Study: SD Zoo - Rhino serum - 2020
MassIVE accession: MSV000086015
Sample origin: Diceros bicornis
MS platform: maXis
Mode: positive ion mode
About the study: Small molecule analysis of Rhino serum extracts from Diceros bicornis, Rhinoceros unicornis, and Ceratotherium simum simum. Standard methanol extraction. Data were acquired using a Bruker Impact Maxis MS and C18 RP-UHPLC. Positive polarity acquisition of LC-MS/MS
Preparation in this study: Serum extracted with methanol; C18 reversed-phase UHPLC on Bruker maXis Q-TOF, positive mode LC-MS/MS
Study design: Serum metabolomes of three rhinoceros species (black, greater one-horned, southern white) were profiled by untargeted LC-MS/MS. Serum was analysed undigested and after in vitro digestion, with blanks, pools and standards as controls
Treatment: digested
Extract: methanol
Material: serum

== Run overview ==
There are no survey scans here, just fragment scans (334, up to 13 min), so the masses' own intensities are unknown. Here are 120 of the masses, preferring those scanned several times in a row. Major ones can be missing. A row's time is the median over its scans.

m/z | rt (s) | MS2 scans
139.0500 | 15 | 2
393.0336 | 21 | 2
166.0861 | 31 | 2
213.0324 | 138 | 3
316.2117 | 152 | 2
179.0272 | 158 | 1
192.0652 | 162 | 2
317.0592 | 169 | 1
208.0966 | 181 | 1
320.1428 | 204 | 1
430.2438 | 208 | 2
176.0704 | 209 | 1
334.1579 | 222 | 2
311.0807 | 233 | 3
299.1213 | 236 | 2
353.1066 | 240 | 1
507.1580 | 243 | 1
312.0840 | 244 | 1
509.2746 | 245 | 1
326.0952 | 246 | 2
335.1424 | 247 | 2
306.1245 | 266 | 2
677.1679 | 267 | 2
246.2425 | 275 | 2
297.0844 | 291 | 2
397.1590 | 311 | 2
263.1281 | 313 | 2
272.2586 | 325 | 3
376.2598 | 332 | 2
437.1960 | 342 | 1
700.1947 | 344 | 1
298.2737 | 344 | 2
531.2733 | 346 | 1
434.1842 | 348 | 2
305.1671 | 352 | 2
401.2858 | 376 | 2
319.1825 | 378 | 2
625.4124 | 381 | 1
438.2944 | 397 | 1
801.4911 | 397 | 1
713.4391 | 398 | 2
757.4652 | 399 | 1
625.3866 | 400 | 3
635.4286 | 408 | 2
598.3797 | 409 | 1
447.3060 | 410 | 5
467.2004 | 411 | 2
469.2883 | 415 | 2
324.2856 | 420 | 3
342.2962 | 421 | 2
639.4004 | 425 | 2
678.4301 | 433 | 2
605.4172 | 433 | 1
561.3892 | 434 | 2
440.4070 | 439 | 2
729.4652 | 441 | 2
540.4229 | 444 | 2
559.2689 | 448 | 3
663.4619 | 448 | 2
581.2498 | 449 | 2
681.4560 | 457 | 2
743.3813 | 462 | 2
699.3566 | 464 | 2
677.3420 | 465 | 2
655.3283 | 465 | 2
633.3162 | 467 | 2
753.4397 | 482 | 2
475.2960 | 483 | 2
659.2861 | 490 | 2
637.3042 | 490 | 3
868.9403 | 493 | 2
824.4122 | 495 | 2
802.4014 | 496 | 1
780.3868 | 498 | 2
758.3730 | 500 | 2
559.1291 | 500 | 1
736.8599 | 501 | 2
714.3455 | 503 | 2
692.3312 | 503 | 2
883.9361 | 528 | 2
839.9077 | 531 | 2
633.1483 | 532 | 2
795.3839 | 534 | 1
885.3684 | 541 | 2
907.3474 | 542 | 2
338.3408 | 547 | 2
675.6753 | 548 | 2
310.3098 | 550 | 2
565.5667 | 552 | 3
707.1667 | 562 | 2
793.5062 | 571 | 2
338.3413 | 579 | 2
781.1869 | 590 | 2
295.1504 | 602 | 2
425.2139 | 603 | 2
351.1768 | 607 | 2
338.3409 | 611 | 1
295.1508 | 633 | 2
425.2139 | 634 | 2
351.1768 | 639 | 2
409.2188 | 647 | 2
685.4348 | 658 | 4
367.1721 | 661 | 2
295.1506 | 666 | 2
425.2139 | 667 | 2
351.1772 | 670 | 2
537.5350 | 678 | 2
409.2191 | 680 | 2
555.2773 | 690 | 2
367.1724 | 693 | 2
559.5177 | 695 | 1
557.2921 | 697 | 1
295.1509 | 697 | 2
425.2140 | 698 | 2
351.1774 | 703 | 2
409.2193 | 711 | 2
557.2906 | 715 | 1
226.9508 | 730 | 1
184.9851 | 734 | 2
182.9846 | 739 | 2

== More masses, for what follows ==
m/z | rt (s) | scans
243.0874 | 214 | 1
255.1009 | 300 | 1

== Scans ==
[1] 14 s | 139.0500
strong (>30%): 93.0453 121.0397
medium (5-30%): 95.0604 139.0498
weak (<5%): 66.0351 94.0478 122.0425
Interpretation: Putatively Urocanic acid (C6H6N2O2, [M+H]+): O=C(O)C=Cc1c[nH]cn1.
Peaks: 93.0453 = C5H5N2+; 95.0604 = C5H7N2+; 121.0397 = C6H5N2O+; 139.0498 = C6H7N2O2+ precursor

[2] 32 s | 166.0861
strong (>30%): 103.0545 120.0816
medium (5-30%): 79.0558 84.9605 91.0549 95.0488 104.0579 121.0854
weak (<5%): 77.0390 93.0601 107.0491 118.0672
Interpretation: C9H11NO2, seen as [M+H]+. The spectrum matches Phenylalanine, NC(Cc1ccccc1)C(=O)O (MSI level 2). Isomers are not excluded.
Peaks: 91.0549 = C7H7+ benzyl/tropylium; 95.0488 = C6H7O+; 103.0545 = C8H7+; 107.0491 = C7H7O+; 120.0816 = C8H10N+ phenylalanine immonium

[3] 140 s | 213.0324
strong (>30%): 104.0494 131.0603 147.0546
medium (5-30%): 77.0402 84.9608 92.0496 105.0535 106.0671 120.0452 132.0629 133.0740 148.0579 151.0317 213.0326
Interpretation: C8H9N2O3S+; most likely C8H8N2O3S as [M+H]+. No structure assigned.
Structure candidates for C8H8N2O3S [M+H]+, most likely first: 0.21 6-methyl-1H-benzimidazole-2-sulfonic acid, Cc1ccc2nc(S(=O)(=O)O)[nH]c2c1; 0.07 4-methyl-1H-benzimidazole-2-sulfonic acid, Cc1cccc2[nH]c(S(=O)(=O)O)nc12; 0.72 other
Peaks: 92.0496 = C6H6N+; 104.0494 = C7H6N+; 120.0452 = C7H6NO+; 131.0603 = C8H7N2+; 147.0546 = C8H7N2O+; 151.0317 = C7H7N2S+; 213.0326 = C8H9N2O3S+ precursor

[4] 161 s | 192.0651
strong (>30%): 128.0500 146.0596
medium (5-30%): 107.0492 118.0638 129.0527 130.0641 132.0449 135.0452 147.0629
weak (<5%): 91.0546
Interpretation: (2-oxo-2,3-dihydro-1H-indol-3-yl)acetic acid, C10H9NO3, [M+H]+, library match (level 2). SMILES c12ccccc1N=C(O)C2CC(=O)O The spectrum does not separate it from 2-oxo-1,2,3,4-tetrahydroquinoline-4-carboxylic acid (O=C1CC(C(=O)O)c2ccccc2N1).
Peaks: 91.0546 = C7H7+; 128.0500 = C9H6N+; 132.0449 = C8H6NO+; 146.0596 = C9H8NO+

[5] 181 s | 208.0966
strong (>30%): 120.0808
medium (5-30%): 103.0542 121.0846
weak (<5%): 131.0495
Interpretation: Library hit: N-acetylphenylalanine; C11H13NO3; [M+H]+; CC(=O)NC(Cc1ccccc1)C(=O)O. No standard was run, so an isomer is possible.
Peaks: 103.0542 = C8H7+; 120.0808 = C8H10N+ phenylalanine immonium; 131.0495 = C9H7O+

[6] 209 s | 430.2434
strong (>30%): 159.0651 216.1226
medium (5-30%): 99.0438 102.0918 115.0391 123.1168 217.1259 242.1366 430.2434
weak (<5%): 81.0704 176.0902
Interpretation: Likely COC(=O)CCC(=O)OCCN1C(C)(C)CC(OC(=O)CCC(=O)OC)CC1(C)C (C21H35NO8, [M+H]+).
Structure candidates for C21H35NO8 [M+H]+, most likely first: 0.78 COC(=O)CCC(=O)OCCN1C(C)(C)CC(OC(=O)CCC(=O)OC)CC1(C)C; 0.22 other
Peaks: 99.0438 = C5H7O2+; 102.0918 = C5H12NO+; 115.0391 = C5H7O3+ from *C(=O)CCC(=O)OC; 123.1168 = C9H15+; 159.0651 = C7H11O4+ from *CCOC(=O)CCC(=O)OC; 216.1226 = C10H18NO4+; 430.2434 = C21H36NO8+ precursor

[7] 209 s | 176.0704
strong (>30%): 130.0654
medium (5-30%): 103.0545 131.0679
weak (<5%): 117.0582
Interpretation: Likely Indole-3-acetic acid, O=C(O)Cc1c[nH]c2ccccc12 (C10H9NO2, [M+H]+).
Structure candidates for C10H9NO2 [M+H]+, most likely first: 0.71 Indole-3-acetic acid, O=C(O)Cc1c[nH]c2ccccc12; 0.29 other
Peaks: 103.0545 = C8H7+; 130.0654 = C9H8N+ indolylmethyl (quinolinium)

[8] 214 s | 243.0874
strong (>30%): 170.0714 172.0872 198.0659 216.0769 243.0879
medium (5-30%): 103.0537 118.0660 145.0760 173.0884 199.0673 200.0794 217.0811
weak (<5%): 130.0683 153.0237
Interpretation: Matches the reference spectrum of lumichrome. Formula C12H10N4O2, ion [M+H]+, structure Cc1cc2nc3[nH]c(=O)[nH]c(=O)c3nc2cc1C.
Peaks: 103.0537 = C8H7+; 118.0660 = C8H8N+; 145.0760 = C9H9N2+; 170.0714 = C10H8N3+; 172.0872 = C10H10N3+; 198.0659 = C11H8N3O+; 216.0769 = C11H10N3O2+; 243.0879 = C12H11N4O2+ precursor

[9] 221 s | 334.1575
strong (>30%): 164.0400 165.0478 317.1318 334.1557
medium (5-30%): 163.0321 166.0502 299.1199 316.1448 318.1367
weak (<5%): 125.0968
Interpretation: Level 4: C17H23N3O2S | [M+H]+.
Peaks: 163.0321 = C8H7N2S+; 164.0400 = C8H8N2S+•; 165.0478 = C8H9N2S+; 299.1199 = C17H19N2OS+; 317.1318 = C17H21N2O2S+; 334.1557 = C17H24N3O2S+ precursor

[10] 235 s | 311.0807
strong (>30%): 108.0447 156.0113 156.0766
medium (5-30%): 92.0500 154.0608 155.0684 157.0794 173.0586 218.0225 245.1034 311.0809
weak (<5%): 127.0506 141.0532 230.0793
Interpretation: Likely Sulfadimethoxine, COc1cc(NS(=O)(=O)c2ccc(N)cc2)nc(OC)n1 (C12H14N4O4S, [M+H]+). Likely class: Benzene and substituted derivatives.
Structure candidates for C12H14N4O4S [M+H]+, most likely first: 0.79 Sulfadimethoxine, COc1cc(NS(=O)(=O)c2ccc(N)cc2)nc(OC)n1; 0.09 sulphamoprine, COc1cc(OC)nc(NS(=O)(=O)c2ccc(N)cc2)n1; 0.05 Sulfadoxine, COc1ncnc(NS(=O)(=O)c2ccc(N)cc2)c1OC; 0.07 other
Peaks: 92.0500 = C6H6N+ from *c1ccc(N)cc1; 108.0447 = C6H6NO+; 154.0608 = C6H8N3O2+ from *Nc1cc(OC)nc(OC)n1; 156.0113 = C6H6NO2S+ from *S(=O)(=O)c1ccc(N)cc1; 156.0766 = C6H10N3O2+ from *Nc1cc(OC)nc(OC)n1; 218.0225 = C6H8N3O4S+ from *S(=O)(=O)Nc1cc(OC)nc(OC)n1; 245.1034 = C12H13N4O2+; 311.0809 = C12H15N4O4S+ precursor

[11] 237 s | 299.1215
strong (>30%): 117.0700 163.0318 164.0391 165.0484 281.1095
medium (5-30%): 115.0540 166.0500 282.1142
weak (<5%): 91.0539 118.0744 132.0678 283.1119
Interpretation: Tentatively Cc1ccc2nc(SCC(C)(O)c3ccccc3)[nH]c2c1 (C17H18N2OS, [M+H]+).
Structure candidates for C17H18N2OS [M+H]+, most likely first: 0.64 Cc1ccc2nc(SCC(C)(O)c3ccccc3)[nH]c2c1; 0.36 other
Peaks: 115.0540 = C9H7+; 117.0700 = C9H9+; 163.0318 = C8H7N2S+; 165.0484 = C8H9N2S+; 281.1095 = C17H17N2S+

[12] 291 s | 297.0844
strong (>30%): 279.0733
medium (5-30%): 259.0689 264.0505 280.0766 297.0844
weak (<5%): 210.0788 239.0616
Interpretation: Neutral formula C14H11F3N2O2 ([M+H]+); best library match Flunixin, SMILES Cc1c(Nc2ncccc2C(=O)O)cccc1C(F)(F)F.
Peaks: 239.0616 = C11H9F2N2O2+; 259.0689 = C11H10F3N2O2+; 264.0505 = C13H7F3N2O+•; 279.0733 = C14H10F3N2O+; 297.0844 = C14H12F3N2O2+ precursor

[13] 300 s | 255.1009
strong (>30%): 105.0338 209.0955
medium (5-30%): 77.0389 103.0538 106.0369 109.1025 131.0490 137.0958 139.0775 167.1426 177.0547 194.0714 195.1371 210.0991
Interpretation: C16H14O3, seen as [M+H]+; assigned to Ketoprofen, CC(C(=O)O)c1cccc(C(=O)c2ccccc2)c1.
Structure candidates for C16H14O3 [M+H]+, most likely first: 0.99 Ketoprofen, CC(C(=O)O)c1cccc(C(=O)c2ccccc2)c1; 0.01 other
Peaks: 77.0389 = C6H5+ phenyl; 103.0538 = C8H7+; 105.0338 = C7H5O+ benzoyl; 131.0490 = C9H7O+; 177.0547 = C10H9O3+ from *C(=O)c1cccc(C(C)C(=O)O)c1; 209.0955 = C15H13O+

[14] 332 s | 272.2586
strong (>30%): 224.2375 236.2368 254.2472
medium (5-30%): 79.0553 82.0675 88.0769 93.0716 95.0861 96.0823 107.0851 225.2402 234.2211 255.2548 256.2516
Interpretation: C16H34NO2+; most likely C16H33NO2 as [M+H]+. No structure assigned.
Peaks: 95.0861 = C7H11+; 107.0851 = C8H11+; 224.2375 = C15H30N+; 236.2368 = C16H30N+; 254.2472 = C16H32NO+

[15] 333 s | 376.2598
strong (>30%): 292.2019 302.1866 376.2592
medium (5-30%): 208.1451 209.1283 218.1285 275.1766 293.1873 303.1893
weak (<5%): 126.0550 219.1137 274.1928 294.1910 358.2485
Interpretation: Likely CC(C)(C)C(=O)Nc1cc(NC(=O)C(C)(C)C)cc(NC(=O)C(C)(C)C)c1 (C21H33N3O3, [M+H]+).
Structure candidates for C21H33N3O3 [M+H]+, most likely first: 0.71 CC(C)(C)C(=O)Nc1cc(NC(=O)C(C)(C)C)cc(NC(=O)C(C)(C)C)c1; 0.29 other
Peaks: 126.0550 = C6H8NO2+; 208.1451 = C11H18N3O+; 209.1283 = C11H17N2O2+; 218.1285 = C12H16N3O+; 219.1137 = C12H15N2O2+; 292.2019 = C16H26N3O2+ from *Nc1cc(NC(=O)C(C)(C)C)cc(NC(=O)C(C)(C)C)c1; 302.1866 = C17H24N3O2+; 358.2485 = C21H32N3O2+; 376.2592 = C21H34N3O3+ precursor

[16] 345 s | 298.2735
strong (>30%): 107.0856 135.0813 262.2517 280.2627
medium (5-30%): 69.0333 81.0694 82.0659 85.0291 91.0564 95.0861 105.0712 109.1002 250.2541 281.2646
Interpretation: Tentatively the lipid SPB 18:2;O2 (C18H35NO2, [M+H]+).
Peaks: 69.0333 = C4H5O+; 81.0694 = C6H9+; 82.0659 = C5H8N+; 85.0291 = C4H5O2+; 95.0861 = C7H11+; 107.0856 = C8H11+; 109.1002 = C8H13+; 135.0813 = C9H11O+; 280.2627 = C18H34NO+

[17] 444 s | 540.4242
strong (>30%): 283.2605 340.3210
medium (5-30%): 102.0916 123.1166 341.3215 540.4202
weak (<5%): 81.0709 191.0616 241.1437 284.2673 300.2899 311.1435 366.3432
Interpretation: C31H58NO6+; most likely C31H57NO6 as [M+H]+. No structure assigned.
Structure candidates for C31H57NO6 [M+H]+, most likely first: 0.23 CCCCCCCCCCCCCCCC(=O)OCCN1C(C)(C)CC(OC(=O)CCC(=O)O)CC1(C)C (in silico); 0.77 other
Peaks: 102.0916 = C5H12NO+; 123.1166 = C9H15+; 340.3210 = C21H42NO2+; 540.4202 = C31H58NO6+ precursor

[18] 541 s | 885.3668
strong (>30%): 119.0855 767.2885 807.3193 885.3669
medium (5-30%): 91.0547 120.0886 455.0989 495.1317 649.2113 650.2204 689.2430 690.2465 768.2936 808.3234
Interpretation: Tentatively CC(C)(c1ccccc1)c1ccc(OP2(=O)OCC3(CO2)COP(=O)(Oc2ccc(C(C)(C)c4ccccc4)cc2C(C)(C)c2ccccc2)OC3)c(C(C)(C)c2ccccc2)c1 (C53H58O8P2, [M+H]+).
Structure candidates for C53H58O8P2 [M+H]+, most likely first: 0.55 CC(C)(c1ccccc1)c1ccc(OP2(=O)OCC3(CO2)COP(=O)(Oc2ccc(C(C)(C)c4ccccc4)cc2C(C)(C)c2ccccc2)OC3)c(C(C)(C)c2ccccc2)c1; 0.45 other
Peaks: 91.0547 = C7H7+; 119.0855 = C9H11+; 495.1317 = C23H29O8P2+; 767.2885 = C44H49O8P2+; 807.3193 = C47H53O8P2+; 885.3669 = C53H59O8P2+ precursor

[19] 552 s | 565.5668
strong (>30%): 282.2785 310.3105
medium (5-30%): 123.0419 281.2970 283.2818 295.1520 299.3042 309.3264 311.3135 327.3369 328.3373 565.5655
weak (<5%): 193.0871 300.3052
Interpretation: [M+H]+ of C36H72N2O2; probably N-[2-(hexadecanoylamino)ethyl]octadecanamide, CCCCCCCCCCCCCCCCCC(=O)NCCNC(=O)CCCCCCCCCCCCCCC or a near isomer. A better scan would help confirm this.
Peaks: 282.2785 = C18H36NO+; 309.3264 = C20H41N2+; 310.3105 = C20H40NO+; 327.3369 = C20H43N2O+; 565.5655 = C36H73N2O2+ precursor

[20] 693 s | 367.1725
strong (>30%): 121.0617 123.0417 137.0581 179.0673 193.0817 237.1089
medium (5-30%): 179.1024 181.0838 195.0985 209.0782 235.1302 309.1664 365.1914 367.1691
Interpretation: C17H28NaO7+; most likely C17H28O7 as [M+Na]+. No structure assigned.
Peaks: 121.0617 = C6H10NaO+; 123.0417 = C5H8NaO2+; 137.0581 = C6H10NaO2+; 179.0673 = C8H12NaO3+; 181.0838 = C8H14NaO3+; 195.0985 = C9H16NaO3+; 209.0782 = C9H14NaO4+; 235.1302 = C12H20NaO3+; 237.1089 = C11H18NaO4+; 309.1664 = C15H26NaO5+; 367.1691 = C17H28NaO7+ precursor

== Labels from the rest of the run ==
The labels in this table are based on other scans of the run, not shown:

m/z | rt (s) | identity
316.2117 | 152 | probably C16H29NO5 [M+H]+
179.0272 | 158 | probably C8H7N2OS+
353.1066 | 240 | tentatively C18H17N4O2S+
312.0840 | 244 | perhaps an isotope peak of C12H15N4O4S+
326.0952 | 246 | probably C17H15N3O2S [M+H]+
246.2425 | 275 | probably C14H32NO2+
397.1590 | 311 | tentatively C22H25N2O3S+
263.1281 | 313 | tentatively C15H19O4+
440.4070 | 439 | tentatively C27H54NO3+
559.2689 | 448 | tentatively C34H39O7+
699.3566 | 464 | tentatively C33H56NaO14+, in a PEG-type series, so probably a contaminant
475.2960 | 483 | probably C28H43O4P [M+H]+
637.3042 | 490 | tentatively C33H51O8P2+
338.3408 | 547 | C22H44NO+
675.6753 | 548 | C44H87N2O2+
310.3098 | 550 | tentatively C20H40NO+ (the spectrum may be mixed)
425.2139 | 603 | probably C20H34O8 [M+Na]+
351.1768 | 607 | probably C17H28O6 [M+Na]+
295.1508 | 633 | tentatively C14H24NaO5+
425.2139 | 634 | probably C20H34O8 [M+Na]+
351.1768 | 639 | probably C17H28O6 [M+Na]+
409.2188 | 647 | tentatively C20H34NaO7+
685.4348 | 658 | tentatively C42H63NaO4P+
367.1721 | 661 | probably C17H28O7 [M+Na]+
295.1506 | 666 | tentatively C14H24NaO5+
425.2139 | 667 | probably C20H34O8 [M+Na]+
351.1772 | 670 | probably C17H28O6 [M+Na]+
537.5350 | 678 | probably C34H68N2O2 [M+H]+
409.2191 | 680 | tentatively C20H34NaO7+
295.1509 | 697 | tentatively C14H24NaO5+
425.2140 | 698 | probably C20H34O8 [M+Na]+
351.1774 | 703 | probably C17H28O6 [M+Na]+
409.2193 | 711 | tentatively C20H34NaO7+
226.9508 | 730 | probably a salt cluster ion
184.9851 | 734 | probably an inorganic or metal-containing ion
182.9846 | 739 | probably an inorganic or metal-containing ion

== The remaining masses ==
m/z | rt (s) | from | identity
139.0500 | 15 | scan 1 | putatively Urocanic acid, C6H6N2O2 [M+H]+
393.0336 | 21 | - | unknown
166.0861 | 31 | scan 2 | putatively Phenylalanine, C9H11NO2 [M+H]+
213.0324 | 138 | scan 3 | probably C8H8N2O3S [M+H]+
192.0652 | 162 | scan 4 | putatively (2-oxo-2,3-dihydro-1H-indol-3-yl)acetic acid or an isomer, C10H9NO3 [M+H]+
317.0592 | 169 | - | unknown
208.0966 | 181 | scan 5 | putatively N-acetylphenylalanine, C11H13NO3 [M+H]+
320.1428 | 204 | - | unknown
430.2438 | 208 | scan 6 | likely COC(=O)CCC(=O)OCCN1C(C)(C)CC(OC(=O)CCC(=O)OC)CC1(C)C, C21H35NO8 [M+H]+, usually a lab contaminant
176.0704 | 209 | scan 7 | likely Indole-3-acetic acid, C10H9NO2 [M+H]+
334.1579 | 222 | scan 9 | probably C17H23N3O2S [M+H]+
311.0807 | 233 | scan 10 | likely Sulfadimethoxine, C12H14N4O4S [M+H]+, often an added standard
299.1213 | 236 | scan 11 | tentatively Cc1ccc2nc(SCC(C)(O)c3ccccc3)[nH]c2c1, C17H18N2OS [M+H]+
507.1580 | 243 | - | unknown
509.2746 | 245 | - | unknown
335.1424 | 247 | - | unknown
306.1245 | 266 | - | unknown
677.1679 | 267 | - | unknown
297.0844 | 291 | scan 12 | putatively Flunixin, C14H11F3N2O2 [M+H]+
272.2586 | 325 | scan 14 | probably C16H33NO2 [M+H]+
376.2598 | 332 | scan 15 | likely CC(C)(C)C(=O)Nc1cc(NC(=O)C(C)(C)C)cc(NC(=O)C(C)(C)C)c1, C21H33N3O3 [M+H]+, usually a lab contaminant
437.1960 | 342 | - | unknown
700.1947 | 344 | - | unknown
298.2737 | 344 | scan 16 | tentatively SPB 18:2;O2, C18H35NO2 [M+H]+
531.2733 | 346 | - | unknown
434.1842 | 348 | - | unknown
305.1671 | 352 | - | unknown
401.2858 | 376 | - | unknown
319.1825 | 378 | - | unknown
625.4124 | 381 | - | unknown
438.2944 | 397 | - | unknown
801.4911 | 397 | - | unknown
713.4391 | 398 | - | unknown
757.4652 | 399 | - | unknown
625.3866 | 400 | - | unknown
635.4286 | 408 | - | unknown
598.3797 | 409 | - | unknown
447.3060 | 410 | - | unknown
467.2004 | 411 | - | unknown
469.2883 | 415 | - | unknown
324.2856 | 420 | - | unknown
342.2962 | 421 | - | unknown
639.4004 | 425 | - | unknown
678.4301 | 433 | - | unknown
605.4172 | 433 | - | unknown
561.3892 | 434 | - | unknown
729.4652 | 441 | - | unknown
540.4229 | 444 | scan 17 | probably C31H57NO6 [M+H]+
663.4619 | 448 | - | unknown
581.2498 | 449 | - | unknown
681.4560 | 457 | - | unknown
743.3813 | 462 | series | probably an ethoxylated polymer, one of a series with steps of C2H4O
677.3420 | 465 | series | probably an ethoxylated polymer, one of a series with steps of C2H4O
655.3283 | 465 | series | probably an ethoxylated polymer, one of a series with steps of C2H4O
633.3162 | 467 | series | probably an ethoxylated polymer, one of a series with steps of C2H4O
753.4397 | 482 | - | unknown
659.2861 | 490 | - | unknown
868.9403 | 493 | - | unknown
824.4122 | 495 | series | probably an ethoxylated polymer, one of a series with steps of C2H4O
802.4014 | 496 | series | probably an ethoxylated polymer, one of a series with steps of C2H4O
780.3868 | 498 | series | probably an ethoxylated polymer, one of a series with steps of C2H4O
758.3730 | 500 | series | probably an ethoxylated polymer, one of a series with steps of C2H4O
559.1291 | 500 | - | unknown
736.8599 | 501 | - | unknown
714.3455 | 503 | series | probably an ethoxylated polymer, one of a series with steps of C2H4O
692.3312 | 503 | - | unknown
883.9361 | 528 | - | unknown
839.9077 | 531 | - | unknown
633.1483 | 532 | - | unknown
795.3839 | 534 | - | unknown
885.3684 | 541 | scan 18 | tentatively CC(C)(c1ccccc1)c1ccc(OP2(=O)OCC3(CO2)COP(=O)(Oc2ccc(C(C)(C)c4ccccc4)cc2C(C)(C)c2ccccc2)OC3)c(C(C)(C)c2ccccc2)c1, C53H58O8P2 [M+H]+, usually a lab contaminant
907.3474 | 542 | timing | probably [M+Na]+ of the molecule that gives 885.3684 (C53H58O8P2), usually a lab contaminant
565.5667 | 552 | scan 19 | likely N-[2-(hexadecanoylamino)ethyl]octadecanamide or an isomer, C36H72N2O2 [M+H]+, usually a lab contaminant
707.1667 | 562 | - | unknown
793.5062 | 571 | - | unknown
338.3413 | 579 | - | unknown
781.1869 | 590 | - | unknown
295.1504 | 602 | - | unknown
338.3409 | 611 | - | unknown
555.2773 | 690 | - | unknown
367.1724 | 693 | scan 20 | probably C17H28O7 [M+Na]+
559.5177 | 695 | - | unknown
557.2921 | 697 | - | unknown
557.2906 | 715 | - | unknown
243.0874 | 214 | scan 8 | putatively lumichrome, C12H10N4O2 [M+H]+
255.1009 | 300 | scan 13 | Ketoprofen, C16H14O3 [M+H]+

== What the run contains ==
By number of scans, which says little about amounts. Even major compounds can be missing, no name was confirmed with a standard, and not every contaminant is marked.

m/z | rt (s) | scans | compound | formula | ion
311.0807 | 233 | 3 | likely Sulfadimethoxine, often an added standard | C12H14N4O4S | [M+H]+
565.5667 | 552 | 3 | likely N-[2-(hexadecanoylamino)ethyl]octadecanamide or an isomer, usually a lab contaminant | C36H72N2O2 | [M+H]+
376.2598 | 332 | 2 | likely CC(C)(C)C(=O)Nc1cc(NC(=O)C(C)(C)C)cc(NC(=O)C(C)(C)C)c1, usually a lab contaminant | C21H33N3O3 | [M+H]+
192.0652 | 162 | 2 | putatively (2-oxo-2,3-dihydro-1H-indol-3-yl)acetic acid or an isomer | C10H9NO3 | [M+H]+
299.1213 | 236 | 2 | tentatively Cc1ccc2nc(SCC(C)(O)c3ccccc3)[nH]c2c1 | C17H18N2OS | [M+H]+
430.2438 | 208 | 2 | likely COC(=O)CCC(=O)OCCN1C(C)(C)CC(OC(=O)CCC(=O)OC)CC1(C)C, usually a lab contaminant | C21H35NO8 | [M+H]+
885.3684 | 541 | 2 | tentatively CC(C)(c1ccccc1)c1ccc(OP2(=O)OCC3(CO2)COP(=O)(Oc2ccc(C(C)(C)c4ccccc4)cc2C(C)(C)c2ccccc2)OC3)c(C(C)(C)c2ccccc2)c1, usually a lab contaminant | C53H58O8P2 | [M+H]+
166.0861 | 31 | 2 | putatively Phenylalanine | C9H11NO2 | [M+H]+
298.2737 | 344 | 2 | tentatively SPB 18:2;O2 | C18H35NO2 | [M+H]+
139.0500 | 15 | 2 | putatively Urocanic acid | C6H6N2O2 | [M+H]+
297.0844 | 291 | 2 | putatively Flunixin | C14H11F3N2O2 | [M+H]+
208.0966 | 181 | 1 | putatively N-acetylphenylalanine | C11H13NO3 | [M+H]+
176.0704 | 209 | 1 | likely Indole-3-acetic acid | C10H9NO2 | [M+H]+
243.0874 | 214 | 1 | putatively lumichrome | C12H10N4O2 | [M+H]+
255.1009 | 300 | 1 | Ketoprofen | C16H14O3 | [M+H]+